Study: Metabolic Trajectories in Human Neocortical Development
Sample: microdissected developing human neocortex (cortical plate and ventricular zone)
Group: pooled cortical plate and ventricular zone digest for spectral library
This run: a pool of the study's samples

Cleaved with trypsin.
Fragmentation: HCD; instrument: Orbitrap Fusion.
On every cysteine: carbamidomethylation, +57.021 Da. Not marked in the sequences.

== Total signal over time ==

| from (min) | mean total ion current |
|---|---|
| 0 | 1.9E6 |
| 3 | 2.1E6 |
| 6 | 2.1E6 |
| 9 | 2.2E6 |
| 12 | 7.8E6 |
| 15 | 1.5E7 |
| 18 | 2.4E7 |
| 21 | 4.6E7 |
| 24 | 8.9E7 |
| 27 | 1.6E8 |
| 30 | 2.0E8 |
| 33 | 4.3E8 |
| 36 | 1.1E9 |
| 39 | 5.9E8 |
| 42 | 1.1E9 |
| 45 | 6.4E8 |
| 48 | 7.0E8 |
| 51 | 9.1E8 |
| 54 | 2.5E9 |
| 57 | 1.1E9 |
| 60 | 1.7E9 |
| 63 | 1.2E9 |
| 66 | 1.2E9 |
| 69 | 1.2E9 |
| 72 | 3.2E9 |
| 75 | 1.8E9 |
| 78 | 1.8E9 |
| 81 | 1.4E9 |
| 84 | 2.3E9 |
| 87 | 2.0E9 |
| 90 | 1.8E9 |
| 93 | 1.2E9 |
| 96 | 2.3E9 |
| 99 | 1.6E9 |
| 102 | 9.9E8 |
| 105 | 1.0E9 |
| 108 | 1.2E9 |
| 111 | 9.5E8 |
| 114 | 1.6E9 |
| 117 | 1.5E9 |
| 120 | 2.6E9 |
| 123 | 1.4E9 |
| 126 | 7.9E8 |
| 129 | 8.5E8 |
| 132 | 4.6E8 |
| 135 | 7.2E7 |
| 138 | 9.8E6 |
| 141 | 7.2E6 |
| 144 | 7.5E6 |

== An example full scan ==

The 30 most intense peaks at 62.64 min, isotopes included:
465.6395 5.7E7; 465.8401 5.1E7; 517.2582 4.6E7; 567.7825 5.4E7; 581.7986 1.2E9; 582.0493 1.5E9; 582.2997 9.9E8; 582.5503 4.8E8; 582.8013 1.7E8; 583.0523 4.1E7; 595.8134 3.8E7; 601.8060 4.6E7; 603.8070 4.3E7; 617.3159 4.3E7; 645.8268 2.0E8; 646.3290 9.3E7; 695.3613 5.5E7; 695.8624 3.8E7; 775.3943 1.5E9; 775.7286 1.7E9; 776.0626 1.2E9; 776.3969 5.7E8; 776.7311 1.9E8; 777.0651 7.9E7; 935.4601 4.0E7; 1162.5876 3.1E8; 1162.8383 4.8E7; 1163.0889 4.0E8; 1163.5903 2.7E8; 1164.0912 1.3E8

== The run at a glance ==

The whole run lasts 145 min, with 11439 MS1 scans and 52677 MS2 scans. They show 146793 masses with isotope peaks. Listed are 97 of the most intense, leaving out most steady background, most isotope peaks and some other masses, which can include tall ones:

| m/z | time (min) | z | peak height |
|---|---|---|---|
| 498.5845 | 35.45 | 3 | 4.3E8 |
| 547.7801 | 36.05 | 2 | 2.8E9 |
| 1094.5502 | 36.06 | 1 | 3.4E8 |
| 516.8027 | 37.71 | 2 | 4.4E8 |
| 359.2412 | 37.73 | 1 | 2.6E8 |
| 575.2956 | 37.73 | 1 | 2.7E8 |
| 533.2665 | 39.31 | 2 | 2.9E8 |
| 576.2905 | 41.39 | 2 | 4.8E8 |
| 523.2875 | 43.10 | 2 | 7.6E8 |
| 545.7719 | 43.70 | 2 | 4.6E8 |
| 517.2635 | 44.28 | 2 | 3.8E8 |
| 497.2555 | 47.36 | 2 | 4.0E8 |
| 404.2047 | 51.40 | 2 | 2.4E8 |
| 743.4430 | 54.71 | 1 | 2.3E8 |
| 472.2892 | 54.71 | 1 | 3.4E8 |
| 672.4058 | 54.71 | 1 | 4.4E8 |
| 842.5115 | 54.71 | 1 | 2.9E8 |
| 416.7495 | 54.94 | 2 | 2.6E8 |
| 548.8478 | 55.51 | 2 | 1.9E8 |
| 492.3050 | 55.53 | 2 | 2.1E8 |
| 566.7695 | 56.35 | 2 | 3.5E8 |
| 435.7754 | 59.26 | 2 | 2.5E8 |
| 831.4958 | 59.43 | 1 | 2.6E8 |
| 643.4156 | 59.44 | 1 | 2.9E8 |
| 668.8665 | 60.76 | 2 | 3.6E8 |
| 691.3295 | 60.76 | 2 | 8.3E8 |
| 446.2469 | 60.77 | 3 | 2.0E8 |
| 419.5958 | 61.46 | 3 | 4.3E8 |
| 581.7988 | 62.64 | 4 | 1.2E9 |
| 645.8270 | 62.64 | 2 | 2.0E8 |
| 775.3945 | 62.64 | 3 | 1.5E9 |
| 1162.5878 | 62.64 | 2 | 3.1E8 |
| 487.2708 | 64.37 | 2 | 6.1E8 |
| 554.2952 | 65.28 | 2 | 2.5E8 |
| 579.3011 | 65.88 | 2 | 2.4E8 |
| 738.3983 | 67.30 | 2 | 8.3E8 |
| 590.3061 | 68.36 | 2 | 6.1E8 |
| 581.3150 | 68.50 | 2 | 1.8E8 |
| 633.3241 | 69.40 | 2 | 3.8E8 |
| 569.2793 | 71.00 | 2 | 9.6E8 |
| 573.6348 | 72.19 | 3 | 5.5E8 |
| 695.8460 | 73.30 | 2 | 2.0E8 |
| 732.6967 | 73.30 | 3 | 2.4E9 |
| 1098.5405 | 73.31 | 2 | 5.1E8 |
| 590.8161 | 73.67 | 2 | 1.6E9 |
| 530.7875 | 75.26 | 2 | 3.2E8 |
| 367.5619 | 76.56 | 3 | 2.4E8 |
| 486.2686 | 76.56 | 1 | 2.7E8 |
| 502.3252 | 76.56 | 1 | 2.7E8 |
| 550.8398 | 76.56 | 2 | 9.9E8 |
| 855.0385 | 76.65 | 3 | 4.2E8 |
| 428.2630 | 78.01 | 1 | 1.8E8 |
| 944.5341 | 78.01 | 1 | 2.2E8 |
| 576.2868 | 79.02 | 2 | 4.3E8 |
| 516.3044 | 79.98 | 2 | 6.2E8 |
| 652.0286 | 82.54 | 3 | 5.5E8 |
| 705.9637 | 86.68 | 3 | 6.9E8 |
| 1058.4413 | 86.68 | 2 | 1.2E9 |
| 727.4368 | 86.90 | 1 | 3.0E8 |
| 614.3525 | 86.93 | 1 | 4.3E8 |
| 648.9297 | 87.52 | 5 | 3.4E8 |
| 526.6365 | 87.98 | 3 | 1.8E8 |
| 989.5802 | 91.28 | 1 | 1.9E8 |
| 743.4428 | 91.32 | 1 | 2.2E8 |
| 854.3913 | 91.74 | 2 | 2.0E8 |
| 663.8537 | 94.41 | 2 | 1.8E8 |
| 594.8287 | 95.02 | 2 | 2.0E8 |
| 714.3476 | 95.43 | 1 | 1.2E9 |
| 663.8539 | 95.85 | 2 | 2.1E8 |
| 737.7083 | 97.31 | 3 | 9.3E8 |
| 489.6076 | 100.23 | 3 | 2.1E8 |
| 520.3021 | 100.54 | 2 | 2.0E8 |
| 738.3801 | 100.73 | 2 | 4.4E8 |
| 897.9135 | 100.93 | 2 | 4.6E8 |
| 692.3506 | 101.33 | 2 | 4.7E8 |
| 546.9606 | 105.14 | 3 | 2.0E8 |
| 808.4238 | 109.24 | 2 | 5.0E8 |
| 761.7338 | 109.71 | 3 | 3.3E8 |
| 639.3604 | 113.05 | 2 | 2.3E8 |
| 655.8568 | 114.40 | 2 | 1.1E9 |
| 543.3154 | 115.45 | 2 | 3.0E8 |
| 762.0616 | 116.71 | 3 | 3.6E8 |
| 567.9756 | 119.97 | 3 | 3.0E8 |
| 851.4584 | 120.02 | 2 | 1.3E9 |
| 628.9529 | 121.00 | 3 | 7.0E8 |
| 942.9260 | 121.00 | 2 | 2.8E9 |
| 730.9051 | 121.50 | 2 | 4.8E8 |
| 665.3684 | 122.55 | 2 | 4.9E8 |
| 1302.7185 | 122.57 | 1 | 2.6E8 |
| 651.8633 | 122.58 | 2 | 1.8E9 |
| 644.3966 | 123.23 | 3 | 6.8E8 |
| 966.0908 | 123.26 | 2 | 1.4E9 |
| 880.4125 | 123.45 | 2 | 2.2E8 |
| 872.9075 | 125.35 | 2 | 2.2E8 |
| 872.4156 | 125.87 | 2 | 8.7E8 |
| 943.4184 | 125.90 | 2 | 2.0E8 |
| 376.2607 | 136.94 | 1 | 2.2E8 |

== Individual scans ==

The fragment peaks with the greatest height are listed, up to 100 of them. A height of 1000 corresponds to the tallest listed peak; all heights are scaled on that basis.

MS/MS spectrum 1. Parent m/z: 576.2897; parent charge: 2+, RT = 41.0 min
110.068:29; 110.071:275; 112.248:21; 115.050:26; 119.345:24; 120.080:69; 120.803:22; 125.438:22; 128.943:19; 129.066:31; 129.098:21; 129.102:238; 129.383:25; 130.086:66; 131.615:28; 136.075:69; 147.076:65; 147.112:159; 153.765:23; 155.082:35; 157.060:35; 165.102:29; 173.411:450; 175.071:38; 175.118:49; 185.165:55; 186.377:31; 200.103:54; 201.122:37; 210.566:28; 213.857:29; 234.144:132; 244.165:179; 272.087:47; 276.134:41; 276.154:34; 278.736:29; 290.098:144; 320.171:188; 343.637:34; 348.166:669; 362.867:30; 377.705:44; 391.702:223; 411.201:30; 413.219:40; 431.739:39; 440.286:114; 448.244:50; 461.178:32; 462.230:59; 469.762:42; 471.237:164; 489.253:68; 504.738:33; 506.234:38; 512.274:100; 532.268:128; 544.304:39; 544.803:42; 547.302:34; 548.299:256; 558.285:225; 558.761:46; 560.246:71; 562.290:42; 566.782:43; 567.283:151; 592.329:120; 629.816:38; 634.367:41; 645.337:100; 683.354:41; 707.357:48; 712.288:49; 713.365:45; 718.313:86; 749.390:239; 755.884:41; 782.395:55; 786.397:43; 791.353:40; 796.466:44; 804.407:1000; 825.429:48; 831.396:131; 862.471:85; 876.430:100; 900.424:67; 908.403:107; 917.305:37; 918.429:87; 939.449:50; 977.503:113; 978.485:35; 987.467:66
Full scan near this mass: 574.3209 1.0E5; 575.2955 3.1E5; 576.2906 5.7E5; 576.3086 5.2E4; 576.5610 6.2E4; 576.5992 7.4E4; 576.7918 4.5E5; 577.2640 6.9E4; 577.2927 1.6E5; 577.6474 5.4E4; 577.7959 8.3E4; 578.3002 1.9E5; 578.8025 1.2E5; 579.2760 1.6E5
Peak annotations:
110.071,immonium H
129.102,y1-H2O
130.086,y1-NH3
147.076,int SS-CO
147.112,y1
157.060,int SS-H2O
175.071,int SS
201.122,int IS
234.144,y2
320.171,a3
348.166,b3
462.230,y9-H2O++
471.237,y9++
560.246,b5
567.283,p-H2O++
592.329,y6
707.357,y7
718.313,b7
786.397,y8-H2O
804.407,y8
831.396,b8
900.424,b9-H2O
918.429,b9
Sequence: [Gln->pyro-Glu]-QVHPDTGISSK - 99%
Protein: Histone H2B type 1-H (H2BC9, Q93079) (or a close relative)

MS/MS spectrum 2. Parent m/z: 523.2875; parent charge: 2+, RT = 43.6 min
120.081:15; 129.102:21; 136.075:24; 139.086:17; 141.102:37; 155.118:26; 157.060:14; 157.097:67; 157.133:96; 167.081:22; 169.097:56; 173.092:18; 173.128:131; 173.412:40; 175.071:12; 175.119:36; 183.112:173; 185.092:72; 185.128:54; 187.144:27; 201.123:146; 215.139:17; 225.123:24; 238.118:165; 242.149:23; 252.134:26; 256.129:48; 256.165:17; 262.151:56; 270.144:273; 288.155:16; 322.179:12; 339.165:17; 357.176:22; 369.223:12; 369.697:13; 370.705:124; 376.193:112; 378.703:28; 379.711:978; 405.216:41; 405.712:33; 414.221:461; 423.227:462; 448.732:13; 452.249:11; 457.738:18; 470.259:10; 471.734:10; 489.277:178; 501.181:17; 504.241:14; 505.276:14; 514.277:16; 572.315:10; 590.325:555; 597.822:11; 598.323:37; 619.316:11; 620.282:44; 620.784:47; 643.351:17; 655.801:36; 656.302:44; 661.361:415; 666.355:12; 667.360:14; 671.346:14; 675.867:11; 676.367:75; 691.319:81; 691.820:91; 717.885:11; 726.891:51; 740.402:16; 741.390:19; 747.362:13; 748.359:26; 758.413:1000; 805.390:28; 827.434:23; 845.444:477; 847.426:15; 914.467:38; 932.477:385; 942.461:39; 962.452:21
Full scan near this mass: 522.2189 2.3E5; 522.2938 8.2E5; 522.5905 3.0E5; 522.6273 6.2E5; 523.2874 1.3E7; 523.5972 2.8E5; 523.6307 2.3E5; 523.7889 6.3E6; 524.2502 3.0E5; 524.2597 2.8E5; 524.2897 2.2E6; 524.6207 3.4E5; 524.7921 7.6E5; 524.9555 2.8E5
Peak annotations:
141.102,int PA-CO
157.060,int SS-H2O
157.097,int SP-CO
167.081,int SP-H2O
169.097,int PA
173.092,int AT
173.128,a2
175.071,int SS
175.119,y1
183.112,b2-H2O
185.092,int SP
187.144,int TL-CO
201.123,b2
215.139,int TL
238.118,int SPA-H2O
256.129,int SPA
262.151,y2
270.144,b3-H2O
288.155,b3
322.179,y6-H2O++
357.176,int SPAT
370.705,y7-H2O++
376.193,y3
379.711,y7++
414.221,y8-H2O++
423.227,y8++
457.738,y9-H2O++
489.277,y4
514.277,p-H2O++
572.315,y5-H2O
590.325,y5
643.351,y6-H2O
661.361,y6
740.402,y7-H2O
741.390,y7-NH3
758.413,y7
827.434,y8-H2O
845.444,y8
914.467,y9-H2O
932.477,y9
Sequence: LSSPATLNSR - 99%
Protein: Trypsin (P00761, Sus scrofa), a common contaminant

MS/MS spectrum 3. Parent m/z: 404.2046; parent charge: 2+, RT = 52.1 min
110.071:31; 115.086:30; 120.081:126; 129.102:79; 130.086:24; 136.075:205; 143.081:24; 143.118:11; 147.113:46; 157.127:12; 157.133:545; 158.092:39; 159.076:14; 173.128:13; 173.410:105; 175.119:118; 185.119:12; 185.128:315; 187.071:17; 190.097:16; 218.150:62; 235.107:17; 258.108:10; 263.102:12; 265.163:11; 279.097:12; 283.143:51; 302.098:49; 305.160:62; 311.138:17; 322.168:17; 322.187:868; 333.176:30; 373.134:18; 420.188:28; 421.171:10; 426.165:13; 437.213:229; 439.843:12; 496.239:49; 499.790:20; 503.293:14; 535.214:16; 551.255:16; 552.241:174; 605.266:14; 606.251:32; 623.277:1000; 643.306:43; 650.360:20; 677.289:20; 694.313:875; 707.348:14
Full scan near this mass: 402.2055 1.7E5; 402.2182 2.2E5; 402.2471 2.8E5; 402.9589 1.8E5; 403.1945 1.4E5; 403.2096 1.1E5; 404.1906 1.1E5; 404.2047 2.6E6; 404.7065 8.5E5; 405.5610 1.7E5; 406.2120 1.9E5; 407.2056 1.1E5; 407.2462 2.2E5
Peak annotations:
115.086,int AA-CO
120.081,immonium F
143.081,int AA
157.133,a2
158.092,y1-NH3
159.076,int AD-CO
175.119,y1
185.128,b2
187.071,int AD
235.107,int DF-CO
258.108,int AAD
263.102,int DF
302.098,int ADD
305.160,y2-NH3
322.187,y2
373.134,int AADD
420.188,y3-NH3
437.213,y3
535.214,y4-NH3
552.241,y4
605.266,y5-H2O
606.251,y5-NH3
623.277,y5
677.289,y6-NH3
694.313,y6
Sequence: LAADDFR - 99%
Protein: Keratin, type I cytoskeletal 10 (KRT10, P13645) (or a close relative), a common contaminant

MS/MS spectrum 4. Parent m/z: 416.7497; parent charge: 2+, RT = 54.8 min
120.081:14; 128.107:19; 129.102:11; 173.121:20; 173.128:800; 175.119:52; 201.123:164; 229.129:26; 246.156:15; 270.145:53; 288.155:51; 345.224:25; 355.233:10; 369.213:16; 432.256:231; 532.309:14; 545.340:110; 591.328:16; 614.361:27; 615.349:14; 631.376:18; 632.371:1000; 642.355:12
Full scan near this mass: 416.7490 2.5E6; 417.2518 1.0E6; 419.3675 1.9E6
Peak annotations:
173.128,a2
175.119,y1
201.123,b2
229.129,y2-NH3
246.156,y2
270.145,b3-H2O
288.155,b3
345.224,y3
432.256,y4
545.340,y5
614.361,y6-H2O
615.349,y6-NH3
632.371,y6
Sequence: SISISVAR - 99%
Protein: Keratin, type II cytoskeletal 1 (KRT1, P04264) (or a close relative), a common contaminant

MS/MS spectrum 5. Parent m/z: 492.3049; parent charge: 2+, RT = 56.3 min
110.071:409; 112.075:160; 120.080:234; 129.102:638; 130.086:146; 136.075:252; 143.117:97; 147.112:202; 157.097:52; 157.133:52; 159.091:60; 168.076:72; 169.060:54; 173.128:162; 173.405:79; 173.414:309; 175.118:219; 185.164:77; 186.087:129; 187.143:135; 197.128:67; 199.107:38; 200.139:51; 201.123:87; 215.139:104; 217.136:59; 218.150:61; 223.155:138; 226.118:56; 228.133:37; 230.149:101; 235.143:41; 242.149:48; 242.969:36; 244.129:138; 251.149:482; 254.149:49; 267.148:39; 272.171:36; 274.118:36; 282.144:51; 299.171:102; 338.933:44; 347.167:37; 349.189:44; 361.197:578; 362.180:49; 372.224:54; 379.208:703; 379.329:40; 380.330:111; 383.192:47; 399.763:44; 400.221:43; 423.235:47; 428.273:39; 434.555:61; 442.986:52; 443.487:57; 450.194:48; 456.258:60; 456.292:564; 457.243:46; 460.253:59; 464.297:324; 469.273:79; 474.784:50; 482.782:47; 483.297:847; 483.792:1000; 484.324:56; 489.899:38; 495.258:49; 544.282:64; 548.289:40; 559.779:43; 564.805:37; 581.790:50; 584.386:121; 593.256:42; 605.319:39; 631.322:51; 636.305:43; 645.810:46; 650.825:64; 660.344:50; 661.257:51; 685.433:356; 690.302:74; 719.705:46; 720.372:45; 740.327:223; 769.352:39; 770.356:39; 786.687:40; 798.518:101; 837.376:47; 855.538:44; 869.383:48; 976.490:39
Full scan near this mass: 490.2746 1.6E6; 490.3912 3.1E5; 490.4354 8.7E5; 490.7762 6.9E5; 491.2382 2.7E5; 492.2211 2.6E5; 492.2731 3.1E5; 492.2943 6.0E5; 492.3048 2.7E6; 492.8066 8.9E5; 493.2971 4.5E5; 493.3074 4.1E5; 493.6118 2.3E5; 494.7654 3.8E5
Peak annotations:
168.076,b2-H2O
169.060,b2-NH3
175.118,y1
186.087,b2
282.144,b3-NH3
299.171,b3
372.224,a4
383.192,b4-NH3
399.763,y7++
400.221,b4
428.273,y8++
456.292,y4
483.297,p-H2O++
483.792,p-NH3++
584.386,y5
685.433,y6
798.518,y7
855.538,y8
Sequence: QGITKPAIR - 99%
Protein: Histone H4 (H4C1, P62805)

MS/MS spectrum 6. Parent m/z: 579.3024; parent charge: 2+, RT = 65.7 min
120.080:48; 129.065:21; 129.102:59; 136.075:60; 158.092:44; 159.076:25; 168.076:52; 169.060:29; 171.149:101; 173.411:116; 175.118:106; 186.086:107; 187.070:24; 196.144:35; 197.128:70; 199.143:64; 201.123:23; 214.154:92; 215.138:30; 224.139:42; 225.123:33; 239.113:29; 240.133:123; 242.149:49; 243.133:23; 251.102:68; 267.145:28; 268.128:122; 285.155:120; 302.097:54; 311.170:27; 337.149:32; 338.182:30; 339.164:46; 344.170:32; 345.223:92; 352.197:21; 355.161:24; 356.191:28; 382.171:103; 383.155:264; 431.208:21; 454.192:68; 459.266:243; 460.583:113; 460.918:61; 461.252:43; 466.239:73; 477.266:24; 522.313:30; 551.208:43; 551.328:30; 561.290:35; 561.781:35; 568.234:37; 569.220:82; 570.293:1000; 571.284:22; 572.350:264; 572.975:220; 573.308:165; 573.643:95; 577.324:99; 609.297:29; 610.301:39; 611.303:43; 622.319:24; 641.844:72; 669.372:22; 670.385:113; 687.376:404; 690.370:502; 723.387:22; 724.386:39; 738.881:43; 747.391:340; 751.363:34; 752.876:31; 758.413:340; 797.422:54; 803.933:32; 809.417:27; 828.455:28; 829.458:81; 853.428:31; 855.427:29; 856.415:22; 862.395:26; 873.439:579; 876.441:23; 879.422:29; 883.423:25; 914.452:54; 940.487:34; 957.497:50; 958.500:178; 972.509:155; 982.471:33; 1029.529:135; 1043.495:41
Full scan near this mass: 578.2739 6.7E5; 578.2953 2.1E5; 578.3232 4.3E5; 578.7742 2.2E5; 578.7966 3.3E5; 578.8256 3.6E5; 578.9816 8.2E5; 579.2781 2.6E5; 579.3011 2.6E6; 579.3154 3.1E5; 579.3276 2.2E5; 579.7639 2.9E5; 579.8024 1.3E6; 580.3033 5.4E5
Peak annotations:
158.092,a2
159.076,int DA-CO
168.076,b2-H2O
169.060,b2-NH3
175.118,y1
186.086,b2
187.070,int DA
267.145,b3-H2O
268.128,b3-NH3
285.155,b3
302.097,int DAD
345.223,y3
382.171,b4-H2O
383.155,b4-NH3
454.192,b5-NH3
459.266,y4
568.234,b6-H2O
569.220,b6-NH3
570.293,p-H2O++
572.350,y5
669.372,y6-H2O
687.376,y6
758.413,y7
855.427,y8-H2O
856.415,y8-NH3
873.439,y8
972.509,y9
1029.529,y10
Sequence: QGVDADINGLR - 99%
Protein: Keratin, type I cytoskeletal 9 (KRT9, P35527) (or a close relative), a common contaminant

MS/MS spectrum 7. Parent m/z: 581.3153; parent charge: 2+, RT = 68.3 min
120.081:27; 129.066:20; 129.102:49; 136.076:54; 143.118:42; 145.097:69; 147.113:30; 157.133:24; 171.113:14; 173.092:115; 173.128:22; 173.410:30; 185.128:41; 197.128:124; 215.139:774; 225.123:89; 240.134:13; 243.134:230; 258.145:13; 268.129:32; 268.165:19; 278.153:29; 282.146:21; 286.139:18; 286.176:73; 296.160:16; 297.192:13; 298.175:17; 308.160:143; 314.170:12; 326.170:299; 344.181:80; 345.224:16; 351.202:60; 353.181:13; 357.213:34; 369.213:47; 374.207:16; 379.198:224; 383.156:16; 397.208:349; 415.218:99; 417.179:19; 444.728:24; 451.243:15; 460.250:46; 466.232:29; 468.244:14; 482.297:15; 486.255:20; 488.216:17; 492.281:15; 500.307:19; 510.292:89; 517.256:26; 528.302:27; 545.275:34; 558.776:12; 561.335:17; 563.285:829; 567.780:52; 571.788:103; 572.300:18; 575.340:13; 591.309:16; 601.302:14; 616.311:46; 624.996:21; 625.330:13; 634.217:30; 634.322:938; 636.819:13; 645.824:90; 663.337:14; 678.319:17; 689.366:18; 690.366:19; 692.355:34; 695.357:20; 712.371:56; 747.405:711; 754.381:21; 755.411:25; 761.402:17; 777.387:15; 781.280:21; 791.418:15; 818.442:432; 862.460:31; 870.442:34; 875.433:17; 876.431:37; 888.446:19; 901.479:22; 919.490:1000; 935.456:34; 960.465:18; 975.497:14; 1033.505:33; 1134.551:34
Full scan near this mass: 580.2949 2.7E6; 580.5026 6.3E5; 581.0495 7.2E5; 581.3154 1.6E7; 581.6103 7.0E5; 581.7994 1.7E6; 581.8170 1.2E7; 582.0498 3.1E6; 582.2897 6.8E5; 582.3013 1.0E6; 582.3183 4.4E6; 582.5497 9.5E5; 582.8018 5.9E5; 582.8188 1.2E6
Peak annotations:
129.102,y1-H2O
145.097,int TA-CO
147.113,y1
157.133,int AL-CO
173.092,int TA
185.128,int AL
215.139,a2
225.123,b2-H2O
243.134,b2
268.129,int PST-H2O
268.165,int ITA-H2O
278.153,y2
282.146,y5++
286.139,int PST
286.176,int ITA
326.170,b3-H2O
344.181,b3
357.213,int TALA
369.213,int LAPS
374.207,y7++
379.198,y3
397.208,b4-H2O
415.218,b4
417.179,int PSTM
451.243,y9-H2O++
460.250,y9++
466.232,y4
500.307,a5
510.292,b5-H2O
528.302,b5
545.275,y5-H2O
563.285,y5
616.311,y6-H2O
634.322,y6
747.405,y7
818.442,y8
901.479,y9-H2O
919.490,y9
Sequence: EITALAPSTMK - 99%
Protein: Actin, cytoplasmic 1 (ACTB, P60709) (or a close relative)

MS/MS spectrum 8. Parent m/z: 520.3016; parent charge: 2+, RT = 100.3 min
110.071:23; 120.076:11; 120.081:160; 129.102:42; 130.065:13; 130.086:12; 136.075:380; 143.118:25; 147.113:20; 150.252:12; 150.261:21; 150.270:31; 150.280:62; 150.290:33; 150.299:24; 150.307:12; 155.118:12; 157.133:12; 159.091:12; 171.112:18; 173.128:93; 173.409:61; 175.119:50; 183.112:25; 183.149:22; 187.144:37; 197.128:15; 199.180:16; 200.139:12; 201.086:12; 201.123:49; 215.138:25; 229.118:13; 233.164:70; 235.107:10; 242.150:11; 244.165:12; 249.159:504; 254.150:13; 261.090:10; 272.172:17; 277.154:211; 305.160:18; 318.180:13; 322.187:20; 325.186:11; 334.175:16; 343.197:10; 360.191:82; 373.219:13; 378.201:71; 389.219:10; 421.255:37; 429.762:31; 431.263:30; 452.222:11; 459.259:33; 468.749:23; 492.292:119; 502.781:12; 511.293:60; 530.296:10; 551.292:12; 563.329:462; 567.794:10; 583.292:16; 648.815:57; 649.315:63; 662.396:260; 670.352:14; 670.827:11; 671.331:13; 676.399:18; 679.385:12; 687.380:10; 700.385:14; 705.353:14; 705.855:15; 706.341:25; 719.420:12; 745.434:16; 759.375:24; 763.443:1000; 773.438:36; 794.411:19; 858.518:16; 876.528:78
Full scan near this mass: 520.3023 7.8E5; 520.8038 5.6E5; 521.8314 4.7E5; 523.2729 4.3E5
Peak annotations:
120.081,immonium F
136.075,immonium Y
143.118,int VA-CO
171.112,int VA
173.128,int TV-CO
175.119,y1
183.112,int TV-H2O
187.144,int LT-CO
197.128,int LT-H2O
201.123,int TV
215.138,int LT
242.150,int VAA
249.159,a2
277.154,b2
305.160,y2-NH3
318.180,int AVF
322.187,y2
343.197,int TVAA
360.191,b3-H2O
373.219,y7-H2O++
378.201,b3
389.219,int AAVF
421.255,y3
429.762,y8-H2O++
459.259,b4-H2O
492.292,y4
511.293,p-H2O++
530.296,b5-H2O
563.329,y5
662.396,y6
745.434,y7-H2O
763.443,y7
858.518,y8-H2O
876.528,y8
Sequence: YLTVAAVFR - 99%
Protein: Tubulin beta-4B chain (TUBB4B, P68371) (or a close relative)

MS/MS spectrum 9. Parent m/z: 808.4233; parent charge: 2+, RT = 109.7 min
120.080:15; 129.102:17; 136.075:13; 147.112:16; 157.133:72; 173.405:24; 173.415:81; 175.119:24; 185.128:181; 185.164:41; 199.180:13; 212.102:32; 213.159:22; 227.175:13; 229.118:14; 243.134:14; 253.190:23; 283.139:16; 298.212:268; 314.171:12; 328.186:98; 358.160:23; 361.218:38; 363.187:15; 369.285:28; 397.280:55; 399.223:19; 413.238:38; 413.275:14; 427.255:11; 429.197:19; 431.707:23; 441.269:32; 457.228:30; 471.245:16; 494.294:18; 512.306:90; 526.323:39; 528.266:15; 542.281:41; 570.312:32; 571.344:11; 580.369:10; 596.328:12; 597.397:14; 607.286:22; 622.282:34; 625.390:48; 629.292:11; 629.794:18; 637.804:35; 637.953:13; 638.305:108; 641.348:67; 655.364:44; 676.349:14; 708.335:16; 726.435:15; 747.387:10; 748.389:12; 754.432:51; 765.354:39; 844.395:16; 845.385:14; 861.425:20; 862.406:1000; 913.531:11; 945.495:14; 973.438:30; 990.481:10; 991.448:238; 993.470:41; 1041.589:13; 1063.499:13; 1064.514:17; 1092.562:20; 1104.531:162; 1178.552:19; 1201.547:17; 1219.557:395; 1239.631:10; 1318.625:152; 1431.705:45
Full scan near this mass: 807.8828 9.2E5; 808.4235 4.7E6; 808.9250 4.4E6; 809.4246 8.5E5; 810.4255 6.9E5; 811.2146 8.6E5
Peak annotations:
157.133,a2
175.119,y1
185.128,b2
185.164,int LV-CO
199.180,int IL-CO
213.159,int LV
227.175,int IL
229.118,int DL
243.134,int LE
298.212,b3
328.186,int LVD
358.160,int DLE
361.218,y3
369.285,a4
397.280,b4
431.707,y8++
441.269,int ILVD
457.228,int VDLE
494.294,b5-H2O
512.306,b5
597.397,a6
607.286,y5
625.390,b6
708.335,y6
726.435,a7
754.432,b7
765.354,y7
844.395,y8-H2O
845.385,y8-NH3
862.406,y8
973.438,y9-H2O
991.448,y9
1104.531,y10
1201.547,y11-H2O
1219.557,y11
1318.625,y12
1431.705,y13
Sequence: AILVDLEPGTMDSVR - 99%
Protein: Tubulin beta-2A chain (TUBB2A, Q13885) (or a close relative)

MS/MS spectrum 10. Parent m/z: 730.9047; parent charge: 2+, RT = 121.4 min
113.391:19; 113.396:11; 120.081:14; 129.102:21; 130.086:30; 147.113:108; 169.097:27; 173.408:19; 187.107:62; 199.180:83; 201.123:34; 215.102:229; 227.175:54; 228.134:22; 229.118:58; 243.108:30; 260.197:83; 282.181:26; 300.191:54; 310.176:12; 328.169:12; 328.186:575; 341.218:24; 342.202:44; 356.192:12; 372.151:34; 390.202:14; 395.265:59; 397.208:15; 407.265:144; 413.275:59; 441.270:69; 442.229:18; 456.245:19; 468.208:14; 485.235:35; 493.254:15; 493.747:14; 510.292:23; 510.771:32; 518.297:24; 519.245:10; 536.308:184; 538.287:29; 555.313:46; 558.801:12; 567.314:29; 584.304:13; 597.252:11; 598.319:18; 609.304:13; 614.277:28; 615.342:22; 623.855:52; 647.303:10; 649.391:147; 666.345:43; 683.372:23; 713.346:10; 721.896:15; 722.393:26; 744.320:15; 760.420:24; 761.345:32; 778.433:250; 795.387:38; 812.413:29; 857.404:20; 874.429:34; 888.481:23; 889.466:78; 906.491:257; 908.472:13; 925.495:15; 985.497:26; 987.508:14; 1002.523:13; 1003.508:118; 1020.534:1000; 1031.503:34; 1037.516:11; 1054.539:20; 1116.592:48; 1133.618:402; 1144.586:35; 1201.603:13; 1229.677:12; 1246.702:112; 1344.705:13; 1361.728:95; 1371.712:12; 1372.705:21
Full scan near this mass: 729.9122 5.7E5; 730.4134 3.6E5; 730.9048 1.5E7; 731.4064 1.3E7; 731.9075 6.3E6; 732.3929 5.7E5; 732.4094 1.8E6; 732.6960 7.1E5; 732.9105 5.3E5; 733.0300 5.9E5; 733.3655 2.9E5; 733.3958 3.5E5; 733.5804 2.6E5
Peak annotations:
120.081,immonium F
129.102,y1-H2O
130.086,y1-NH3
147.113,y1
187.107,a2
199.180,int LL-CO
201.123,int DL-CO
215.102,b2
227.175,int LL
228.134,int LN
229.118,int DL
243.108,int NQ
260.197,y2
300.191,a3
310.176,b3-H2O
328.186,b3
341.218,int LLN
342.202,int DLL
356.192,int LNQ
372.151,int NQE
390.202,int IEF
407.265,y3
413.275,a4
441.270,b4
456.245,int DLLN
485.235,int LNQE
510.771,y8++
518.297,y4-H2O
519.245,int EIEF
536.308,y4
538.287,b5-NH3
555.313,b5
558.801,y9-NH3++
567.314,y9++
615.342,y10-NH3++
623.855,y10++
649.391,y5
666.345,b6-NH3
683.372,b6
721.896,p-H2O++
722.393,p-NH3++
760.420,y6-H2O
778.433,y6
795.387,b7-NH3
812.413,b7
888.481,y7-H2O
889.466,y7-NH3
906.491,y7
908.472,b8-NH3
925.495,b8
1002.523,y8-H2O
1003.508,y8-NH3
1020.534,y8
1037.516,b9-NH3
1054.539,b9
1116.592,y9-NH3
1133.618,y9
1201.603,b10
1229.677,y10-NH3
1246.702,y10
1344.705,y11-NH3
1361.728,y11
Sequence: VDLLNQEIEFLK - 99%
Protein: Keratin, type II cytoskeletal 2 epidermal (KRT2, P35908) (or a close relative), a common contaminant

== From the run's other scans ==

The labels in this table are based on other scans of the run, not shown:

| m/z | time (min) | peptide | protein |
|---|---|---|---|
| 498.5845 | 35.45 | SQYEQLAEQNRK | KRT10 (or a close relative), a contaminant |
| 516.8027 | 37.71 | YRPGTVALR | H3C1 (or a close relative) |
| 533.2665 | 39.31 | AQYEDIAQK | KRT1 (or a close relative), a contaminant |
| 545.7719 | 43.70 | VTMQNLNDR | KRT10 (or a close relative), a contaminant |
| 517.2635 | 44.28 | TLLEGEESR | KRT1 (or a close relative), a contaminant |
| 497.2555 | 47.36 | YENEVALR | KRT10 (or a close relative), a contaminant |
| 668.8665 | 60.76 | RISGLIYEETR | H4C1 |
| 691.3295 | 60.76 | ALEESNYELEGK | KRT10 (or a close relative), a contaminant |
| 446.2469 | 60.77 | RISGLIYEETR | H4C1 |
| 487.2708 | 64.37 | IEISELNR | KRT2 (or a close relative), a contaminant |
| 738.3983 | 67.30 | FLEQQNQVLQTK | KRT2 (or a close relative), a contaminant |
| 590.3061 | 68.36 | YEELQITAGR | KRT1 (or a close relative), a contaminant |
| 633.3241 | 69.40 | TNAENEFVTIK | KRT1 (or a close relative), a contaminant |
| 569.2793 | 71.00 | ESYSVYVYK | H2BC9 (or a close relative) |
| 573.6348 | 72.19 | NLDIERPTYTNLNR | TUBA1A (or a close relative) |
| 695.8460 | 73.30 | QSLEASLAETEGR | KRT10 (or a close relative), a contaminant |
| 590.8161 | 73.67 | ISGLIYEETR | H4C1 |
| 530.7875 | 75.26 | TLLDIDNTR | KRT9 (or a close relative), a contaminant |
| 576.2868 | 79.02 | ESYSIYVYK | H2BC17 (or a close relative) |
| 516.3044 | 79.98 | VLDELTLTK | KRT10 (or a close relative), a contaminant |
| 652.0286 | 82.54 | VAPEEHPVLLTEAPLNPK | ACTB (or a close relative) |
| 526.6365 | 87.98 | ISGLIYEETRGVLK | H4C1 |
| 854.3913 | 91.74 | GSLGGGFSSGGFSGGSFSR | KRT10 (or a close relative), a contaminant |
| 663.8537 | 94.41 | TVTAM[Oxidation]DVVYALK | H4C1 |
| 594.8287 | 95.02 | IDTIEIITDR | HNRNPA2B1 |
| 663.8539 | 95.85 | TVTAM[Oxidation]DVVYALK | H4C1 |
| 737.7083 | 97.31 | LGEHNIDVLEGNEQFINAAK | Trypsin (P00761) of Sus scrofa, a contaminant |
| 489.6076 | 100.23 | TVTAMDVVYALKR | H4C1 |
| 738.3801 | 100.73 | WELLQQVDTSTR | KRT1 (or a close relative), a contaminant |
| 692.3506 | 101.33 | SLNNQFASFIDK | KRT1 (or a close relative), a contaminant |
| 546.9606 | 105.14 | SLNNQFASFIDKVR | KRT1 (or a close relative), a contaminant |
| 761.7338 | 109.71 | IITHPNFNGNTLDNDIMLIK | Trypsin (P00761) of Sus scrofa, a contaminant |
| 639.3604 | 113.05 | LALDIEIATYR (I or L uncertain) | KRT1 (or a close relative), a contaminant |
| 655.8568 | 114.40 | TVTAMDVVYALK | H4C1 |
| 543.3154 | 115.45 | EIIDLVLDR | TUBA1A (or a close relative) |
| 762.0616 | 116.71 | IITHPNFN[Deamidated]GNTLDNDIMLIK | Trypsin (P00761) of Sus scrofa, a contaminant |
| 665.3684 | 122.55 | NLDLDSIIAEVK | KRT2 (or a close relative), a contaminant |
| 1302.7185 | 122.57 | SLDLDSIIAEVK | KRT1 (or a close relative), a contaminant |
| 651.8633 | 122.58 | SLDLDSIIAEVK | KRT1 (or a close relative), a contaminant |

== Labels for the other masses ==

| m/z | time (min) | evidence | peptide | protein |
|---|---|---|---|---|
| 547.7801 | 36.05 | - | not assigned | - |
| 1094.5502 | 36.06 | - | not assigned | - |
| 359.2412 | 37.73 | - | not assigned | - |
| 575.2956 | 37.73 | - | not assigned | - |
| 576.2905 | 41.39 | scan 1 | [Gln->pyro-Glu]-QVHPDTGISSK | H2BC9 (or a close relative) |
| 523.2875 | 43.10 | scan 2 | LSSPATLNSR | Trypsin (P00761) of Sus scrofa, a contaminant |
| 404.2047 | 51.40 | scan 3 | LAADDFR | KRT10 (or a close relative), a contaminant |
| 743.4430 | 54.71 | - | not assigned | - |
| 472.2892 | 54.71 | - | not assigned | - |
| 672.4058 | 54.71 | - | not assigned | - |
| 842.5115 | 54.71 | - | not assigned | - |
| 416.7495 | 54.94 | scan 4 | SISISVAR | KRT1 (or a close relative), a contaminant |
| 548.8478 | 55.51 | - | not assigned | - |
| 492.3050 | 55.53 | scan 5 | QGITKPAIR | H4C1 |
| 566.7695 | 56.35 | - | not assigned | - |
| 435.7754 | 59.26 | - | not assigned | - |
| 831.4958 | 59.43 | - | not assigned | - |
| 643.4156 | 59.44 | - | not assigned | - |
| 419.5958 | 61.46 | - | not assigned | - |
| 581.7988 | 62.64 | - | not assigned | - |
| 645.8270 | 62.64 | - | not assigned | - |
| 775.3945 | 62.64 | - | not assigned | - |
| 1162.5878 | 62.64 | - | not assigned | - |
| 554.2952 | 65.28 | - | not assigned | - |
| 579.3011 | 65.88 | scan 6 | QGVDADINGLR | KRT9 (or a close relative), a contaminant |
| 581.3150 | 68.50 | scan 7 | EITALAPSTMK | ACTB (or a close relative) |
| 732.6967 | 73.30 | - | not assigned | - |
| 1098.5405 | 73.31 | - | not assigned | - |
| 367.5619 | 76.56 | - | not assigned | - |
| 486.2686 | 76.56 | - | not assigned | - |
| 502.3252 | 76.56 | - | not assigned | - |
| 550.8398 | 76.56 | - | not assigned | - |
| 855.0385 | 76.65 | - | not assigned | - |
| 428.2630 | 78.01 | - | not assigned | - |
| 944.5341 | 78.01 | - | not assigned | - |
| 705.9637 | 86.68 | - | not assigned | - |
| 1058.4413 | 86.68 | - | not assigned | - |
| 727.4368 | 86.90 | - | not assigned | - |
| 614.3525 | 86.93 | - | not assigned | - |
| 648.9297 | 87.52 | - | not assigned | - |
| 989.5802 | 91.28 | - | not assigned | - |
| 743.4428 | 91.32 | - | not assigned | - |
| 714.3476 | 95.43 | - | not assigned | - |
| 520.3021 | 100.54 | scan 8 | YLTVAAVFR | TUBB4B (or a close relative) |
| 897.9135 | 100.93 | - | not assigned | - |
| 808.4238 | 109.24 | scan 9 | AILVDLEPGTMDSVR | TUBB2A (or a close relative) |
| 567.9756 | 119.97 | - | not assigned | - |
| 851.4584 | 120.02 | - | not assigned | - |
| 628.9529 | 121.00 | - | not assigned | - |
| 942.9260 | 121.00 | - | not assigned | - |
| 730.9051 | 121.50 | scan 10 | VDLLNQEIEFLK | KRT2 (or a close relative), a contaminant |
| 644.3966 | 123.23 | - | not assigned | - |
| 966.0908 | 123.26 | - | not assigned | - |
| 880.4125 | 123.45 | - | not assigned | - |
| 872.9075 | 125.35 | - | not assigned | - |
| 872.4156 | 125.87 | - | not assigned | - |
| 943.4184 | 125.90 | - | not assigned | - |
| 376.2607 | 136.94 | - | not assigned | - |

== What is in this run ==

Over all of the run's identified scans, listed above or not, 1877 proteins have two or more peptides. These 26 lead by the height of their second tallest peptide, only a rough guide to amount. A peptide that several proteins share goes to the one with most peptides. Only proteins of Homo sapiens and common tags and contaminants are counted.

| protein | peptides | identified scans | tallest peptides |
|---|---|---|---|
| Histone H4 (H4C1, P62805) | 44 | 223 | 2.1E9 1.6E9 1.1E9 |
| Histone H2B type 1-H (H2BC9, Q93079) (or a close relative) | 26 | 118 | 1.5E9 9.6E8 4.8E8 |
| Trypsin (P00761, Sus scrofa), a common contaminant | 16 | 100 | 1.8E9 9.3E8 7.6E8 |
| Keratin, type I cytoskeletal 10 (KRT10, P13645), a common contaminant | 75 | 282 | 8.3E8 6.2E8 4.6E8 |
| Keratin, type II cytoskeletal 1 (KRT1, P04264), a common contaminant | 76 | 324 | 1.8E9 6.1E8 4.7E8 |
| Keratin, type II cytoskeletal 2 epidermal (KRT2, P35908), a common contaminant | 91 | 275 | 8.3E8 6.1E8 4.9E8 |
| Histone H3.1 (H3C1, P68431) | 23 | 60 | 9.2E8 4.4E8 1.6E8 |
| Histone H1.3 (H1-3, P16402) | 21 | 66 | 7.1E8 4.3E8 2.4E8 |
| Tubulin alpha-1A chain (TUBA1A, Q71U36) (or a close relative) | 62 | 236 | 5.5E8 4.2E8 4.2E8 |
| Histone H2A type 1-D (H2AC7, P20671) (or a close relative) | 33 | 114 | 1.6E9 3.3E8 1.2E8 |
| Tubulin beta-4B chain (TUBB4B, P68371) | 69 | 314 | 6.5E8 3.0E8 2.0E8 |
| Keratin, type I cytoskeletal 9 (KRT9, P35527), a common contaminant | 68 | 251 | 3.2E8 2.4E8 1.5E8 |
| Actin, cytoplasmic 1 (ACTB, P60709) | 51 | 222 | 5.5E8 1.8E8 1.5E8 |
| Tubulin beta-2A chain (TUBB2A, Q13885) | 11 | 102 | 5.0E8 1.7E8 1.0E8 |
| Histone H1.5 (H1-5, P16401) | 33 | 78 | 2.3E8 1.7E8 9.0E7 |
| Heterogeneous nuclear ribonucleoproteins A2/B1 (HNRNPA2B1, P22626) | 49 | 141 | 2.0E8 1.5E8 1.0E8 |
| Tubulin beta chain (TUBB, P07437) | 8 | 29 | 1.6E8 1.4E8 3.5E7 |
| Heterogeneous nuclear ribonucleoprotein A1 (HNRNPA1, P09651) | 54 | 117 | 1.2E8 1.2E8 8.4E7 |
| Vimentin (VIM, P08670) | 77 | 238 | 1.5E8 1.0E8 1.0E8 |
| Ubiquitin-ribosomal protein eL40 fusion protein (UBA52, P62987) (or a close relative) | 14 | 58 | 1.7E8 9.6E7 5.6E7 |
| Elongation factor 1-alpha 1 (EEF1A1, P68104) (or a close relative) | 29 | 68 | 1.4E8 7.0E7 6.8E7 |
| Heat shock protein HSP 90-alpha (HSP90AA1, P07900) | 44 | 87 | 7.0E7 6.8E7 3.8E7 |
| Keratin, type I cytoskeletal 14 (KRT14, P02533), a common contaminant | 36 | 74 | 7.2E7 6.6E7 3.2E7 |
| Creatine kinase B-type (CKB, P12277) | 35 | 117 | 8.1E7 6.0E7 3.8E7 |
| Albumin (ALB, P02769, Bos taurus), a common contaminant | 49 | 90 | 7.5E7 5.8E7 5.5E7 |
| Heat shock cognate 71 kDa protein (HSPA8, P11142) | 39 | 103 | 6.1E7 5.7E7 5.4E7 |